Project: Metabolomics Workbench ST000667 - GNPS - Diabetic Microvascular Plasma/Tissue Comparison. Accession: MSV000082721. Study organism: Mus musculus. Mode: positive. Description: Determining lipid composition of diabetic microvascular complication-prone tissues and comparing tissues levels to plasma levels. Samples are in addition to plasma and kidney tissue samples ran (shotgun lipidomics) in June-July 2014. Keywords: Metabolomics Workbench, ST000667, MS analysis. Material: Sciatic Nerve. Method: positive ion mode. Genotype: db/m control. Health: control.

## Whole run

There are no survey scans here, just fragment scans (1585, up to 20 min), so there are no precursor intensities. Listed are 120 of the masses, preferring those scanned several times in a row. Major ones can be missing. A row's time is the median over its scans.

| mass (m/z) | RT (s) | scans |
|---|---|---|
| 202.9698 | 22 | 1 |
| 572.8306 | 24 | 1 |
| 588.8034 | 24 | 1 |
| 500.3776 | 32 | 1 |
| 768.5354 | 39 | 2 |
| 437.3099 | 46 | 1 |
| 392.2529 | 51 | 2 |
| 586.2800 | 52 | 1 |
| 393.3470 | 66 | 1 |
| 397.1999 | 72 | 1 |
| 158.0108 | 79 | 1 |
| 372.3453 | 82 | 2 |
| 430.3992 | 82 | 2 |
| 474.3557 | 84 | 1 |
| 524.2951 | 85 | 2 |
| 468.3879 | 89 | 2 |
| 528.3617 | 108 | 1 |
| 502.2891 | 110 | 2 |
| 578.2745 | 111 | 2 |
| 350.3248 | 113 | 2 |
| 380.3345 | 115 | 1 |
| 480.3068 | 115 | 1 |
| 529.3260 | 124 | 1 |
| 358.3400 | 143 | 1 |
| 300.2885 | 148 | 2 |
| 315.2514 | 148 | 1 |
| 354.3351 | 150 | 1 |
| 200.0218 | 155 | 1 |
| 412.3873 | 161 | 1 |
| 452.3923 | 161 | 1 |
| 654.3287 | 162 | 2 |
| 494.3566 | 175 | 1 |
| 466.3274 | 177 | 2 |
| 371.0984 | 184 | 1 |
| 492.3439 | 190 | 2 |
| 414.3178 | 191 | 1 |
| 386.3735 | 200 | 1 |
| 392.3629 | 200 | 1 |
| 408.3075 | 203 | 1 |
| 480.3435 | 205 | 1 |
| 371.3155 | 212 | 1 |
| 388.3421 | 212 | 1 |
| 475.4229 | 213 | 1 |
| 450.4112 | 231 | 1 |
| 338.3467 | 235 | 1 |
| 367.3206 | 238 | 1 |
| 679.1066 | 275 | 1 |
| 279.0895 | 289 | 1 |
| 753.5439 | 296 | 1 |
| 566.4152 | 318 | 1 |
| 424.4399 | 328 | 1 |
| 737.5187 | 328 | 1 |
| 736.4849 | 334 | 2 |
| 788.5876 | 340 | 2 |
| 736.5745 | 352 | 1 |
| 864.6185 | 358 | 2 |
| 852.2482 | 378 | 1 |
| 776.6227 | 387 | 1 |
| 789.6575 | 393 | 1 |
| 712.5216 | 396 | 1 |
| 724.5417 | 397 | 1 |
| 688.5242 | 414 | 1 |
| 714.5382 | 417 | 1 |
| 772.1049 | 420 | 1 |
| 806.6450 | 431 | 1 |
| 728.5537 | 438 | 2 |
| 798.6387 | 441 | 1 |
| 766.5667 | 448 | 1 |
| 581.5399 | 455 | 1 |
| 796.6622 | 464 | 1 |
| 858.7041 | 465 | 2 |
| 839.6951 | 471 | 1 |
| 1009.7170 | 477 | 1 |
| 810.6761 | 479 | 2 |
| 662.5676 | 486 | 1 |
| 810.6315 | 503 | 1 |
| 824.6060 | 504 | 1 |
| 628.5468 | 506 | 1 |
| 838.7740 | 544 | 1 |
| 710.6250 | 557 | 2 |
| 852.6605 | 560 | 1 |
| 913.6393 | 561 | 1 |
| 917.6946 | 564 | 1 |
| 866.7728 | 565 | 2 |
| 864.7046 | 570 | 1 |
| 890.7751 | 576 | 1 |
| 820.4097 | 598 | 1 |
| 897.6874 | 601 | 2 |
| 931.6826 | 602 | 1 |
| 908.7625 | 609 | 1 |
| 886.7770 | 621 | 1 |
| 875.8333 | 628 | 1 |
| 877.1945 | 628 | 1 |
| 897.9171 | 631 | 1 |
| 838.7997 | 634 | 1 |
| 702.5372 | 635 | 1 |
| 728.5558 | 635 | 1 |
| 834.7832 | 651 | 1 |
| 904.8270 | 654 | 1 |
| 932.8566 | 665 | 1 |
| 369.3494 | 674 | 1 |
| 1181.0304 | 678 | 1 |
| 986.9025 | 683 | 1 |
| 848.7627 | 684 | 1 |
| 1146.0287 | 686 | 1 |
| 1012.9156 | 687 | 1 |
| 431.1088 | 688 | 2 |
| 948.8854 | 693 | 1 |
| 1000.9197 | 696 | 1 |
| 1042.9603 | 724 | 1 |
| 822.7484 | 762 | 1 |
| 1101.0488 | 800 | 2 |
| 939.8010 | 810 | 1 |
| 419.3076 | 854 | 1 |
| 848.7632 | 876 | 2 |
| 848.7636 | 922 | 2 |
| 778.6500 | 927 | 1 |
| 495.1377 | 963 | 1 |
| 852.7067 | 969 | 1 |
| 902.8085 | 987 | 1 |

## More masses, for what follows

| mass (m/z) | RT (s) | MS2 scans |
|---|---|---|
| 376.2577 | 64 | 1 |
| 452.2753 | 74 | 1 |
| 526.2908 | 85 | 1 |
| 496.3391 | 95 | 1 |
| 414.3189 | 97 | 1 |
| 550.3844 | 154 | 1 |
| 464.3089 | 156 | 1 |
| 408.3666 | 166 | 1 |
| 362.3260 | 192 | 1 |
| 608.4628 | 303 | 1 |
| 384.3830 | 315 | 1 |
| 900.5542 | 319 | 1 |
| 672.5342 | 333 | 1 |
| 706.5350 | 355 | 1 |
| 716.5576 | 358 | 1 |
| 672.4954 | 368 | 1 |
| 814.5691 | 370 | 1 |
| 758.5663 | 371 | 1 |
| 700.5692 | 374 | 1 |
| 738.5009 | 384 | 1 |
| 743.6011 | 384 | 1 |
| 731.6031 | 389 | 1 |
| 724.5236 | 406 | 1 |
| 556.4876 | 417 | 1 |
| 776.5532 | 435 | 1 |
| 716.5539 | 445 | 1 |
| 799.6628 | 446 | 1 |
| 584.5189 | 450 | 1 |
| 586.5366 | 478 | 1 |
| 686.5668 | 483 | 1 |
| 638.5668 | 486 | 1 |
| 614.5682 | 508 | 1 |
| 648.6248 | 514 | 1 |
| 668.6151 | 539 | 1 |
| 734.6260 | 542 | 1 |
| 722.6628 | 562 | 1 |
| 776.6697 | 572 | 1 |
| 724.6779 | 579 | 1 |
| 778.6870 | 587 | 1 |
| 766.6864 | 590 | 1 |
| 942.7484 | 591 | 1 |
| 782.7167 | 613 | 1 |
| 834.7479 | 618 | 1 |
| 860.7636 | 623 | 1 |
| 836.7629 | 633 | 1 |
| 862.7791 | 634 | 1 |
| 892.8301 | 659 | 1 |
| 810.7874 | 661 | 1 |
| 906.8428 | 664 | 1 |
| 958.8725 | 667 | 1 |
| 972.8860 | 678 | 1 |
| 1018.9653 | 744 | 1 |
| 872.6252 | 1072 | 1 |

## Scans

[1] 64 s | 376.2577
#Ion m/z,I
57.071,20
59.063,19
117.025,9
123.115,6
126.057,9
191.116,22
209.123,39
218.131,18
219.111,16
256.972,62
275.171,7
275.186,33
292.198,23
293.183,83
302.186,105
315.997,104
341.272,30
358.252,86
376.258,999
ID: Tentatively CC(C)(C)C(=O)Nc1cc(NC(=O)C(C)(C)C)cc(NC(=O)C(C)(C)C)c1 (C21H33N3O3, [M+H]+).

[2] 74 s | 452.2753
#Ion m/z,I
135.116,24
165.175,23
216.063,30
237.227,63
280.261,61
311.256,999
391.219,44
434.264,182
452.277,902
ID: LPE 16:1, C21H42NO7P, [M+H]+; lysophosphatidylethanolamine by its class-specific fragments. The chain is known only by its carbons and double bonds.
Annotated peaks:
  311.256 = C19H35O3+
  452.277 = C21H43NO7P+ precursor

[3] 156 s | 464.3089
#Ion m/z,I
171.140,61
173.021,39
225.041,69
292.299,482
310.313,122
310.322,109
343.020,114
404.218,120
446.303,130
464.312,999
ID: Likely the lipid LPE O-18:2 (C23H46NO6P, [M+H]+).
Annotated peaks:
  173.021 = C3H10O6P+
  292.299 = C20H38N+
  310.313 = C20H40NO+
  446.303 = C23H45NO5P+ (loss of H2O)
  464.312 = C23H47NO6P+ precursor

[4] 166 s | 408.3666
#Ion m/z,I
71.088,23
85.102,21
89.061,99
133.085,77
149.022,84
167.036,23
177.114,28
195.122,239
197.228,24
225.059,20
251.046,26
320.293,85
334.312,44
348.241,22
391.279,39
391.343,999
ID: [M+NH4]+ of C22H46O5; a weak lead is 2-[2-[2-(2-tetradecoxyethoxy)ethoxy]ethoxy]ethanol, CCCCCCCCCCCCCCOCCOCCOCCOCCO or something close to it. Class: Organooxygen compounds.
Annotated peaks:
  195.122 = C8H19O5+
  320.293 = C21H38NO+
  391.343 = C22H47O5+ (loss of NH3)

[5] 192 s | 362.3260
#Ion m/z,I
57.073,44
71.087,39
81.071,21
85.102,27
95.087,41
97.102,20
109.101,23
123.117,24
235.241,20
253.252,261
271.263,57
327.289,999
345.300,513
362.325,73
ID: Likely the lipid MG 17:0 (C20H40O4, [M+NH4]+).
Annotated peaks:
  95.087 = C7H11+
  253.252 = C17H33O+
  271.263 = C17H35O2+ (loss of C3H9NO2)
  327.289 = C20H39O3+ (loss of H2O + NH3)
  345.300 = C20H41O4+ (loss of NH3)
  362.325 = C20H44NO4+ precursor

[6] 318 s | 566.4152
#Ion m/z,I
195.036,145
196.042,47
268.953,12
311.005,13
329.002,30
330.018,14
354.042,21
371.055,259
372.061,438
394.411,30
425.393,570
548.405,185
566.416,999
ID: Tentatively the lipid LPE 24:0 (C29H60NO7P, [M+H]+).

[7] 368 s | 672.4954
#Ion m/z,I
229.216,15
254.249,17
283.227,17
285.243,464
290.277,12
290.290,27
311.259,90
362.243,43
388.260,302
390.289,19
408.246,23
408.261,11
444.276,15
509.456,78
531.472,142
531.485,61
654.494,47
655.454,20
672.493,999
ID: Tentatively the lipid PE O-32:3 (C37H70NO7P, [M+H]+).
Annotated peaks:
  285.243 = C17H33O3+
  311.259 = C19H35O3+
  388.260 = C20H39NO4P+
  509.456 = C32H61O4+
  672.493 = C37H71NO7P+ precursor

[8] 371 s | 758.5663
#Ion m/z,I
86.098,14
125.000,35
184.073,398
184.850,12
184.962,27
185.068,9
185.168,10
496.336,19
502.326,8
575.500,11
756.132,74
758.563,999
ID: Fragments are those of a phosphatidylcholine. Mass fits PC 34:2, C42H80NO8P, as [M+H]+.
Annotated peaks:
  125.000 = C2H6O4P+
  184.073 = C5H15NO4P+
  758.563 = C42H81NO8P+ precursor

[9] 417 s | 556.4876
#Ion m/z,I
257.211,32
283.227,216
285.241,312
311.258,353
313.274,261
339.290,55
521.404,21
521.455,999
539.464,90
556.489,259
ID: Level 3: DG 30:1 | C33H62O5 | [M+NH4]+.
Annotated peaks:
  283.227 = C17H31O3+
  285.241 = C17H33O3+
  311.258 = C19H35O3+
  313.274 = C19H37O3+
  339.290 = C21H39O3+
  521.455 = C33H61O4+ (loss of H2O + NH3)
  539.464 = C33H63O5+ (loss of NH3)
  556.489 = C33H66NO5+ precursor

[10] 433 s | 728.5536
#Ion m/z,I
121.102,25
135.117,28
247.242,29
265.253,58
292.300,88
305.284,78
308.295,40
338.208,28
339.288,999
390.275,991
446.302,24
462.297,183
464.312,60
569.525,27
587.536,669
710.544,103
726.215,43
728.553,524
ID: C41H78NO7P, seen as [M+H]+: PE O-36:3.
Annotated peaks:
  121.102 = C9H13+
  135.117 = C10H15+
  265.253 = C18H33O+
  292.300 = C20H38N+
  305.284 = C21H37O+
  308.295 = C20H38NO+
  339.288 = C21H39O3+
  390.275 = C20H41NO4P+
  446.302 = C23H45NO5P+
  462.297 = C23H45NO6P+
  464.312 = C23H47NO6P+
  710.544 = C41H77NO6P+ (loss of H2O)
  728.553 = C41H79NO7P+ precursor

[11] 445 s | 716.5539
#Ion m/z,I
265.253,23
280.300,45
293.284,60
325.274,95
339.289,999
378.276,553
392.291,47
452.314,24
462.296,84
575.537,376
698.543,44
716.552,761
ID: [M+H]+ of C40H78NO7P. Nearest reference: PE O-35:2; the fit is partial.
Annotated peaks:
  280.300 = C19H38N+
  293.284 = C20H37O+
  325.274 = C20H37O3+
  339.289 = C21H39O3+
  378.276 = C19H41NO4P+
  716.552 = C40H79NO7P+ precursor

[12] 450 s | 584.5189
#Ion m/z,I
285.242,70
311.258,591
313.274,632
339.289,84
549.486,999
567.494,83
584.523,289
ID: Level 3: DG 16:0_16:1 | C35H66O5 | [M+NH4]+.
Annotated peaks:
  285.242 = C17H33O3+
  311.258 = C19H35O3+
  313.274 = C19H37O3+
  339.289 = C21H39O3+
  549.486 = C35H65O4+ (loss of H2O + NH3)
  584.523 = C35H70NO5+ precursor

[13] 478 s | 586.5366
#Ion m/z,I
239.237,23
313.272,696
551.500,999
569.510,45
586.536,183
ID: Lipid: DG 16:0_16:0 (C35H68O5, [M+NH4]+).
Annotated peaks:
  313.272 = C19H37O3+
  586.536 = C35H72NO5+ precursor

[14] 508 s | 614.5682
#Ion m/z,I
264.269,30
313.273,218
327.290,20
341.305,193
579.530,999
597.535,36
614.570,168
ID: Fragments are those of a diacylglycerol. Mass fits DG 16:0_18:0, C37H72O5, as [M+NH4]+.
Annotated peaks:
  313.273 = C19H37O3+
  341.305 = C21H41O3+
  614.570 = C37H76NO5+ precursor

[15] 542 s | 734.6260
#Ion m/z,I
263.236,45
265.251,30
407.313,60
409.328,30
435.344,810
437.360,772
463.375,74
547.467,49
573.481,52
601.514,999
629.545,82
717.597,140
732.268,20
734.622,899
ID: triacylglycerol; TG 42:3; C45H80O6; [M+NH4]+. Sum composition; the individual chains are not resolved.
Annotated peaks:
  263.236 = C18H31O+
  435.344 = C27H47O4+
  437.360 = C27H49O4+
  734.622 = C45H84NO6+ precursor

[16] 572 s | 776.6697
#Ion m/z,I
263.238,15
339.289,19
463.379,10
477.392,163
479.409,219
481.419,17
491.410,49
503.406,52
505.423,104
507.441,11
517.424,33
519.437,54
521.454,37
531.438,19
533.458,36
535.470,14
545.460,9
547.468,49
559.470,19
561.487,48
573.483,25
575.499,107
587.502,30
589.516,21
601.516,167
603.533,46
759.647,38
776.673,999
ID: Lipid: TG 45:3 (C48H86O6, [M+NH4]+).
Annotated peaks:
  263.238 = C18H31O+
  339.289 = C21H39O3+
  463.379 = C29H51O4+
  477.392 = C30H53O4+
  479.409 = C30H55O4+
  491.410 = C31H55O4+
  505.423 = C32H57O4+
  507.441 = C32H59O4+
  517.424 = C33H57O4+
  521.454 = C33H61O4+
  531.438 = C34H59O4+
  533.458 = C34H61O4+
  535.470 = C34H63O4+
  545.460 = C35H61O4+
  559.470 = C36H63O4+
  561.487 = C36H65O4+
  587.502 = C38H67O4+
  589.516 = C38H69O4+
  601.516 = C39H69O4+
  603.533 = C39H71O4+
  759.647 = C48H87O6+ (loss of NH3)
  776.673 = C48H90NO6+ precursor

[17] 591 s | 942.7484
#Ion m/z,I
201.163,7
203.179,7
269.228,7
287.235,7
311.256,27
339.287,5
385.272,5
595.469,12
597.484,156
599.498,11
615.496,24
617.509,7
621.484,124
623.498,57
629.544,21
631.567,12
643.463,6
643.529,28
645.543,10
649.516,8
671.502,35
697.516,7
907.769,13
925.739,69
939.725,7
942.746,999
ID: Lipid: TG 58:11 (C61H96O6, [M+NH4]+).
Annotated peaks:
  201.163 = C15H21+
  203.179 = C15H23+
  269.228 = C20H29+
  287.235 = C20H31O+
  311.256 = C19H35O3+
  595.469 = C39H63O4+
  615.496 = C39H67O5+
  621.484 = C41H65O4+
  631.567 = C41H75O4+
  643.529 = C41H71O5+
  645.543 = C41H73O5+
  649.516 = C43H69O4+
  671.502 = C45H67O4+
  697.516 = C47H69O4+
  942.746 = C61H100NO6+ precursor

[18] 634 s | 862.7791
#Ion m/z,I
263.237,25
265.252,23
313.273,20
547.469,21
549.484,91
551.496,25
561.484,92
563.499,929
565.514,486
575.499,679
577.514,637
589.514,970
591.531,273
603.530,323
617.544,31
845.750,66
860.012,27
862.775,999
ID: Lipid: TG 51:2 (C54H100O6, [M+NH4]+).

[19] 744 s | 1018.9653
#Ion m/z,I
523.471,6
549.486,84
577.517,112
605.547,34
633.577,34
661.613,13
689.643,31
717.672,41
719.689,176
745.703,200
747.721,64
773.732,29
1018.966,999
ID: Level 3: TG 62:1 | C65H124O6 | [M+NH4]+.
Annotated peaks:
  577.517 = C37H69O4+
  605.547 = C39H73O4+
  661.613 = C43H81O4+
  689.643 = C45H85O4+
  717.672 = C47H89O4+
  719.689 = C47H91O4+
  745.703 = C49H93O4+
  747.721 = C49H95O4+
  773.732 = C50H95NO4+•
  1018.966 = C65H128NO6+ precursor

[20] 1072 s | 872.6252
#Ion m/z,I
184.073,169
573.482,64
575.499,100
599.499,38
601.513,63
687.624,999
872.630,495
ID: Lipid PS 42:2 (C48H90NO10P, [M+H]+); chains and positions are not fixed.
Annotated peaks:
  184.073 = C5H15NO4P+
  872.630 = C48H91NO10P+ precursor

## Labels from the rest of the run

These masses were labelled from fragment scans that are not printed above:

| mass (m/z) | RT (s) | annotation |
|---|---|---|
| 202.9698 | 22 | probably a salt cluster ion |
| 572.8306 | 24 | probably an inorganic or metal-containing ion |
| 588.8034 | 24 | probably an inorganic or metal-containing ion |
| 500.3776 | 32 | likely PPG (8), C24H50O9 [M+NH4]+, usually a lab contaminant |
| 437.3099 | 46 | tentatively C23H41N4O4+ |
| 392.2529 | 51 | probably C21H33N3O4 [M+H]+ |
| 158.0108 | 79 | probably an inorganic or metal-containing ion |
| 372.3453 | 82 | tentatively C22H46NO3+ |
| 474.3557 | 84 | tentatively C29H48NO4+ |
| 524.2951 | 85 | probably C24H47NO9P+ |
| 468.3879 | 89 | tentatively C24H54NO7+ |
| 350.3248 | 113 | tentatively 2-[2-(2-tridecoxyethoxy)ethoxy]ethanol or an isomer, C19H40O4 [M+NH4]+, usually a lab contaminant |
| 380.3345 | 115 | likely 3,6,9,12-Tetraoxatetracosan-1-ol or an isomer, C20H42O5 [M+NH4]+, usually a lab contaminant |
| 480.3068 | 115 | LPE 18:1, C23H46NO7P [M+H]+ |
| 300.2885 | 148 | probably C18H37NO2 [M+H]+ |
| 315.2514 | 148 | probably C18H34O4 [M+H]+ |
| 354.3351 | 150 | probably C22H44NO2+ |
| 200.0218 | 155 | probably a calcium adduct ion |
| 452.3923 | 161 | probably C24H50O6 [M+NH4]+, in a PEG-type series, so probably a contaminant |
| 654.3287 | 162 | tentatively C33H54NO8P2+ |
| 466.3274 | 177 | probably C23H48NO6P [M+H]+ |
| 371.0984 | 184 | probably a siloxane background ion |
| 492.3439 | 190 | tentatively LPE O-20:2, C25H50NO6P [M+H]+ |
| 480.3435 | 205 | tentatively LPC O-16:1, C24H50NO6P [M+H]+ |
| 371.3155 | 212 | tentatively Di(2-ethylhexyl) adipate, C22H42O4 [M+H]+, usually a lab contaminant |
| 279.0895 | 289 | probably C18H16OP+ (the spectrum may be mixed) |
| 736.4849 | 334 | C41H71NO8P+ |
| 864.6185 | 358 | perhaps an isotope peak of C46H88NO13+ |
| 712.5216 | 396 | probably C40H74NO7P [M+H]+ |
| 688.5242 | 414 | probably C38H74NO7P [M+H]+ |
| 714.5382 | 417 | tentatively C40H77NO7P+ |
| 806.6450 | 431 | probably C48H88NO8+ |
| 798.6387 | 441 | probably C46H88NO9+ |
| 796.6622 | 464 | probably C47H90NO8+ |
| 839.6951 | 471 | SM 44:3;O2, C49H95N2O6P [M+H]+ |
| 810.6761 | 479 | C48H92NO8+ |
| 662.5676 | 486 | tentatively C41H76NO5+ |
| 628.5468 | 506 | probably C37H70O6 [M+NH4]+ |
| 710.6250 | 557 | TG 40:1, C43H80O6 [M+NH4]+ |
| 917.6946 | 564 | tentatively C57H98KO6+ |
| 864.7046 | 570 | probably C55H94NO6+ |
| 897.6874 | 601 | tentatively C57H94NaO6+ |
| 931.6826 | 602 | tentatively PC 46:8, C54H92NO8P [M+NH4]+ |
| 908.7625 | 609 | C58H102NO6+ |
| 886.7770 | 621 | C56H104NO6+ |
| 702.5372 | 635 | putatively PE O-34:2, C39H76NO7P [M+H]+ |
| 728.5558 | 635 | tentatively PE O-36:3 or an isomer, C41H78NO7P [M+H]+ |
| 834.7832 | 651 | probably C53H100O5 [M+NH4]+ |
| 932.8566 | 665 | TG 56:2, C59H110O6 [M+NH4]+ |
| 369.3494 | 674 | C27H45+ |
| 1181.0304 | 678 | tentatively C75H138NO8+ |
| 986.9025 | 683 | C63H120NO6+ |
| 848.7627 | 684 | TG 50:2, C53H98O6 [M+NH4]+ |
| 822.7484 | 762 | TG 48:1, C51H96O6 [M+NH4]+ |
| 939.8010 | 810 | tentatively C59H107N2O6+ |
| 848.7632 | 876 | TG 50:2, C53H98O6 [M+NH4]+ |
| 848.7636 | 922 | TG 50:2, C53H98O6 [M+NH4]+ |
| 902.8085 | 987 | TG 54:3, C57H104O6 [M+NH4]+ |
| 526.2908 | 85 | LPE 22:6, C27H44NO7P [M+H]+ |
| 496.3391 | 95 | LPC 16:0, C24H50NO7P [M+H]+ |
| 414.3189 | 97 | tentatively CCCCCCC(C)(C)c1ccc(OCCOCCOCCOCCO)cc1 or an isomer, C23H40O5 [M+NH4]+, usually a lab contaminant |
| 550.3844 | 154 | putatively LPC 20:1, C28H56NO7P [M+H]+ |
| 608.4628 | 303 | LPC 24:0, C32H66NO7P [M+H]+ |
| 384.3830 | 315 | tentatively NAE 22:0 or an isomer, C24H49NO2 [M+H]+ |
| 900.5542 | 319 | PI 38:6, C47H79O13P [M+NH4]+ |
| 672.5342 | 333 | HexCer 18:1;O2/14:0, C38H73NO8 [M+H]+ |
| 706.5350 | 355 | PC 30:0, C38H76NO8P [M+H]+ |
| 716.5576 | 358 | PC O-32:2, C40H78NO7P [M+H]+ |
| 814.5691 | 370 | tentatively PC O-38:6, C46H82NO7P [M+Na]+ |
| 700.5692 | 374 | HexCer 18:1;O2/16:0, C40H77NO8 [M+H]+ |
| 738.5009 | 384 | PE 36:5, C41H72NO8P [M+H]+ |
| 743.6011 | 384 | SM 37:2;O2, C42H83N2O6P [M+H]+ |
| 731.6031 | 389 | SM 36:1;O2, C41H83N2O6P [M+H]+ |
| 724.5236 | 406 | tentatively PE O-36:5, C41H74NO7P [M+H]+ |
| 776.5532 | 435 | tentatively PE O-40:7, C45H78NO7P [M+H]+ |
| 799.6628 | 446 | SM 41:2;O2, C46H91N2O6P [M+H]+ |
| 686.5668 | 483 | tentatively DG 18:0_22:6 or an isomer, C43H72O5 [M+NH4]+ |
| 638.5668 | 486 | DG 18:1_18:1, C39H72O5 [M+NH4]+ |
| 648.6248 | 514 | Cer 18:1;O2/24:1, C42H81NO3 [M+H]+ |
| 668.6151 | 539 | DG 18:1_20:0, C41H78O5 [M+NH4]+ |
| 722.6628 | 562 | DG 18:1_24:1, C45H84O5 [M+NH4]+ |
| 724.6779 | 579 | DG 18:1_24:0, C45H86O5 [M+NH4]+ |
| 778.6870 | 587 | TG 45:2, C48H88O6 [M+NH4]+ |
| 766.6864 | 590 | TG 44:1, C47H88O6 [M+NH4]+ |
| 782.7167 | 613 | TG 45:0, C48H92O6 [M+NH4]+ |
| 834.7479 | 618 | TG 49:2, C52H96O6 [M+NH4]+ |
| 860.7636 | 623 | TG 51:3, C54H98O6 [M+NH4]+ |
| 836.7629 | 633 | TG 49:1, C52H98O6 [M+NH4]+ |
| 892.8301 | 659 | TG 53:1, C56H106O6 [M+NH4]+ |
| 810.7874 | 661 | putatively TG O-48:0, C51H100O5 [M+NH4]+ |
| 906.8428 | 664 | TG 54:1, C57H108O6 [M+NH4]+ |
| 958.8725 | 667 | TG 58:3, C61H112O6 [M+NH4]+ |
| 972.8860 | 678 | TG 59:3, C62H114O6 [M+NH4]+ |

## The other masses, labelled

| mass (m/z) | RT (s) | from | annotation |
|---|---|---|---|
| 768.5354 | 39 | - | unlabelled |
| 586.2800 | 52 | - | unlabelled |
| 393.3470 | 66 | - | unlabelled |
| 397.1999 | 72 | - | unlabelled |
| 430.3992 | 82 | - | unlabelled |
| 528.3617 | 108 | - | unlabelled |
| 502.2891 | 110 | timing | probably [M+Na]+ of the molecule that gives 480.3068 (LPE 18:1) |
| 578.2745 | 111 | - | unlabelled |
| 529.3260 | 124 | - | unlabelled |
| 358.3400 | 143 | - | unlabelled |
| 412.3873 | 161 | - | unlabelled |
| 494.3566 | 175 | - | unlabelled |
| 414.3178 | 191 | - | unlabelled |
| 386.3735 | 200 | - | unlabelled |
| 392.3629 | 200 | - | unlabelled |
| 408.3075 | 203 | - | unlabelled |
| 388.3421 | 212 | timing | probably [M+NH4]+ of the molecule that gives 371.3155 (tentatively Di(2-ethylhexyl) adipate), usually a lab contaminant |
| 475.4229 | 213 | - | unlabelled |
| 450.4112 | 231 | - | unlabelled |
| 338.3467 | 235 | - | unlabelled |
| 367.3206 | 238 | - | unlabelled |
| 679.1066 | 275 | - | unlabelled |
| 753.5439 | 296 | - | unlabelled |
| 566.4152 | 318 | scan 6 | tentatively LPE 24:0, C29H60NO7P [M+H]+ |
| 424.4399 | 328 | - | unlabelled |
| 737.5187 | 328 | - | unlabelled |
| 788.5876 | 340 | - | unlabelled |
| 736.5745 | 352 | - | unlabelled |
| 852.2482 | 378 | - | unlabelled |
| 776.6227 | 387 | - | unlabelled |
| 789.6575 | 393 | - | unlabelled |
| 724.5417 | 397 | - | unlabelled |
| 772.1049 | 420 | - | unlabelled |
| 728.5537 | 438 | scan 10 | putatively PE O-36:3, C41H78NO7P [M+H]+ |
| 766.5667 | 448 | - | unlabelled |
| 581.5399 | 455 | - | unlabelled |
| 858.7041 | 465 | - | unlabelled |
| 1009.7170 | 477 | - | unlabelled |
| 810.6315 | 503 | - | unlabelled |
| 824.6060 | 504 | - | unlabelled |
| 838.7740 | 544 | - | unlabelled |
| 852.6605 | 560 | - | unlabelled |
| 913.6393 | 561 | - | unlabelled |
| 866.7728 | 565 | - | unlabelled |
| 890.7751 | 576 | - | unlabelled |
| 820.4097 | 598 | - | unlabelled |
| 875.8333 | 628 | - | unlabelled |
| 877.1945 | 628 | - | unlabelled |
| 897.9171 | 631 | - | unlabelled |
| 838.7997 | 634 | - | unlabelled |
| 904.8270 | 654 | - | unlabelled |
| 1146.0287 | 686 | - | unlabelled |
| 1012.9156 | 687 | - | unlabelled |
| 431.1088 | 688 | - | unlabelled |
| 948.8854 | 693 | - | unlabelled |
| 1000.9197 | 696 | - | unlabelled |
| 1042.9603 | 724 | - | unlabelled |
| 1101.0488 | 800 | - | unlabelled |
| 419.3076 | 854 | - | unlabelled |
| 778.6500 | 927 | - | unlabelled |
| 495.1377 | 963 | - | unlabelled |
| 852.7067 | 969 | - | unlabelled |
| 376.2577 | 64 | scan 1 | tentatively CC(C)(C)C(=O)Nc1cc(NC(=O)C(C)(C)C)cc(NC(=O)C(C)(C)C)c1, C21H33N3O3 [M+H]+, usually a lab contaminant |
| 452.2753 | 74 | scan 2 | LPE 16:1, C21H42NO7P [M+H]+ |
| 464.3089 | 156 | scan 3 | likely LPE O-18:2, C23H46NO6P [M+H]+ |
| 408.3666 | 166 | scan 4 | tentatively 2-[2-[2-(2-tetradecoxyethoxy)ethoxy]ethoxy]ethanol or an isomer, C22H46O5 [M+NH4]+, usually a lab contaminant |
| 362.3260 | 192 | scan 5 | likely MG 17:0, C20H40O4 [M+NH4]+ |
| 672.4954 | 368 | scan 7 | tentatively PE O-32:3, C37H70NO7P [M+H]+ |
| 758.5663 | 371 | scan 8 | PC 34:2, C42H80NO8P [M+H]+ |
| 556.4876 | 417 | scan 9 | DG 30:1, C33H62O5 [M+NH4]+ |
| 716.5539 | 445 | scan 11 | tentatively PE O-35:2 or an isomer, C40H78NO7P [M+H]+ |
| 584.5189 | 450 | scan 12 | DG 16:0_16:1, C35H66O5 [M+NH4]+ |
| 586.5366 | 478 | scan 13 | DG 16:0_16:0, C35H68O5 [M+NH4]+ |
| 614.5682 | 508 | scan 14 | DG 16:0_18:0, C37H72O5 [M+NH4]+ |
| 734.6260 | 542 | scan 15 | TG 42:3, C45H80O6 [M+NH4]+ |
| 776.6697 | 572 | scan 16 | TG 45:3, C48H86O6 [M+NH4]+ |
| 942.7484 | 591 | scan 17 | TG 58:11, C61H96O6 [M+NH4]+ |
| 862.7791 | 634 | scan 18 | TG 51:2, C54H100O6 [M+NH4]+ |
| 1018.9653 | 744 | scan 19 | TG 62:1, C65H124O6 [M+NH4]+ |
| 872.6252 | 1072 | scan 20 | PS 42:2, C48H90NO10P [M+H]+ |

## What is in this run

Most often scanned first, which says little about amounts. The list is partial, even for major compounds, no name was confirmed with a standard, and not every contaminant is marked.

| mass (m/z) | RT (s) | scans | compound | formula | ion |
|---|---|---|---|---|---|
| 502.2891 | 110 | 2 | LPE 18:1 | C23H46NO7P | probably [M+Na]+ |
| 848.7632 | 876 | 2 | TG 50:2 | C53H98O6 | [M+NH4]+ |
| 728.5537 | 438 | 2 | putatively PE O-36:3 | C41H78NO7P | [M+H]+ |
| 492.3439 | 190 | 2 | tentatively LPE O-20:2 | C25H50NO6P | [M+H]+ |
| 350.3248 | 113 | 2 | tentatively 2-[2-(2-tridecoxyethoxy)ethoxy]ethanol or an isomer, usually a lab contaminant | C19H40O4 | [M+NH4]+ |
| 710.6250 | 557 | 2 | TG 40:1 | C43H80O6 | [M+NH4]+ |
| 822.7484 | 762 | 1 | TG 48:1 | C51H96O6 | [M+NH4]+ |
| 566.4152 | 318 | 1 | tentatively LPE 24:0 | C29H60NO7P | [M+H]+ |
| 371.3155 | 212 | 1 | tentatively Di(2-ethylhexyl) adipate, usually a lab contaminant | C22H42O4 | [M+H]+ |
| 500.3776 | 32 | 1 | likely PPG (8), usually a lab contaminant | C24H50O9 | [M+NH4]+ |
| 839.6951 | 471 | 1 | SM 44:3;O2 | C49H95N2O6P | [M+H]+ |
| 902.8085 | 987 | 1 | TG 54:3 | C57H104O6 | [M+NH4]+ |
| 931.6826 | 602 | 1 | tentatively PC 46:8 | C54H92NO8P | [M+NH4]+ |
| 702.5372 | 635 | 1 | putatively PE O-34:2 | C39H76NO7P | [M+H]+ |
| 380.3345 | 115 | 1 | likely 3,6,9,12-Tetraoxatetracosan-1-ol or an isomer, usually a lab contaminant | C20H42O5 | [M+NH4]+ |
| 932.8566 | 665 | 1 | TG 56:2 | C59H110O6 | [M+NH4]+ |
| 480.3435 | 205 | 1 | tentatively LPC O-16:1 | C24H50NO6P | [M+H]+ |
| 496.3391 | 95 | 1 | LPC 16:0 | C24H50NO7P | [M+H]+ |
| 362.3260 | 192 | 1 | likely MG 17:0 | C20H40O4 | [M+NH4]+ |
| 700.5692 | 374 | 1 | HexCer 18:1;O2/16:0 | C40H77NO8 | [M+H]+ |
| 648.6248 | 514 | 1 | Cer 18:1;O2/24:1 | C42H81NO3 | [M+H]+ |
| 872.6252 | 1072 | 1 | PS 42:2 | C48H90NO10P | [M+H]+ |
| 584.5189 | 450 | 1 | DG 16:0_16:1 | C35H66O5 | [M+NH4]+ |
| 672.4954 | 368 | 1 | tentatively PE O-32:3 | C37H70NO7P | [M+H]+ |
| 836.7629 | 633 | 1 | TG 49:1 | C52H98O6 | [M+NH4]+ |
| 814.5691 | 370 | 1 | tentatively PC O-38:6 | C46H82NO7P | [M+Na]+ |
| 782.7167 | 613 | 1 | TG 45:0 | C48H92O6 | [M+NH4]+ |
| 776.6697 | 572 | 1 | TG 45:3 | C48H86O6 | [M+NH4]+ |
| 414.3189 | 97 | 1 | tentatively CCCCCCC(C)(C)c1ccc(OCCOCCOCCOCCO)cc1 or an isomer, usually a lab contaminant | C23H40O5 | [M+NH4]+ |
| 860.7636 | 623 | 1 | TG 51:3 | C54H98O6 | [M+NH4]+ |
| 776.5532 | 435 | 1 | tentatively PE O-40:7 | C45H78NO7P | [M+H]+ |
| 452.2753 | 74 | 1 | LPE 16:1 | C21H42NO7P | [M+H]+ |
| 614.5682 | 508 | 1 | DG 16:0_18:0 | C37H72O5 | [M+NH4]+ |
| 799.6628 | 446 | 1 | SM 41:2;O2 | C46H91N2O6P | [M+H]+ |
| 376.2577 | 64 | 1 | tentatively CC(C)(C)C(=O)Nc1cc(NC(=O)C(C)(C)C)cc(NC(=O)C(C)(C)C)c1, usually a lab contaminant | C21H33N3O3 | [M+H]+ |
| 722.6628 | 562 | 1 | DG 18:1_24:1 | C45H84O5 | [M+NH4]+ |
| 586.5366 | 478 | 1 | DG 16:0_16:0 | C35H68O5 | [M+NH4]+ |
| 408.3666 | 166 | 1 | tentatively 2-[2-[2-(2-tetradecoxyethoxy)ethoxy]ethoxy]ethanol or an isomer, usually a lab contaminant | C22H46O5 | [M+NH4]+ |
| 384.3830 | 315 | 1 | tentatively NAE 22:0 or an isomer | C24H49NO2 | [M+H]+ |
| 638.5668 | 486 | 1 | DG 18:1_18:1 | C39H72O5 | [M+NH4]+ |
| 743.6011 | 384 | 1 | SM 37:2;O2 | C42H83N2O6P | [M+H]+ |
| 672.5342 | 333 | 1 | HexCer 18:1;O2/14:0 | C38H73NO8 | [M+H]+ |
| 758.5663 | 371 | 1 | PC 34:2 | C42H80NO8P | [M+H]+ |
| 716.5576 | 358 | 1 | PC O-32:2 | C40H78NO7P | [M+H]+ |
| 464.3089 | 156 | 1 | likely LPE O-18:2 | C23H46NO6P | [M+H]+ |
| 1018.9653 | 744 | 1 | TG 62:1 | C65H124O6 | [M+NH4]+ |
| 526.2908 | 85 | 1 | LPE 22:6 | C27H44NO7P | [M+H]+ |
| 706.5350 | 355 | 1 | PC 30:0 | C38H76NO8P | [M+H]+ |
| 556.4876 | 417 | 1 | DG 30:1 | C33H62O5 | [M+NH4]+ |
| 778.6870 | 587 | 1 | TG 45:2 | C48H88O6 | [M+NH4]+ |
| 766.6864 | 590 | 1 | TG 44:1 | C47H88O6 | [M+NH4]+ |
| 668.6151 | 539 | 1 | DG 18:1_20:0 | C41H78O5 | [M+NH4]+ |
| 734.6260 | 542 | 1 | TG 42:3 | C45H80O6 | [M+NH4]+ |
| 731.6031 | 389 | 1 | SM 36:1;O2 | C41H83N2O6P | [M+H]+ |
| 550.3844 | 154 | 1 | putatively LPC 20:1 | C28H56NO7P | [M+H]+ |
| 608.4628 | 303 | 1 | LPC 24:0 | C32H66NO7P | [M+H]+ |
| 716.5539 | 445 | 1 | tentatively PE O-35:2 or an isomer | C40H78NO7P | [M+H]+ |
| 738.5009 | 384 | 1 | PE 36:5 | C41H72NO8P | [M+H]+ |
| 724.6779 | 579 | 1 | DG 18:1_24:0 | C45H86O5 | [M+NH4]+ |
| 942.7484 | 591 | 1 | TG 58:11 | C61H96O6 | [M+NH4]+ |
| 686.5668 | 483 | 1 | tentatively DG 18:0_22:6 or an isomer | C43H72O5 | [M+NH4]+ |
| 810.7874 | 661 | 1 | putatively TG O-48:0 | C51H100O5 | [M+NH4]+ |
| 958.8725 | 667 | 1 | TG 58:3 | C61H112O6 | [M+NH4]+ |
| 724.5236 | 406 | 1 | tentatively PE O-36:5 | C41H74NO7P | [M+H]+ |
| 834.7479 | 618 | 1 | TG 49:2 | C52H96O6 | [M+NH4]+ |
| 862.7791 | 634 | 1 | TG 51:2 | C54H100O6 | [M+NH4]+ |
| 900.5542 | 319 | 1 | PI 38:6 | C47H79O13P | [M+NH4]+ |
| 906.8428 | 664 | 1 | TG 54:1 | C57H108O6 | [M+NH4]+ |
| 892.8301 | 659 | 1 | TG 53:1 | C56H106O6 | [M+NH4]+ |
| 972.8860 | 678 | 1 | TG 59:3 | C62H114O6 | [M+NH4]+ |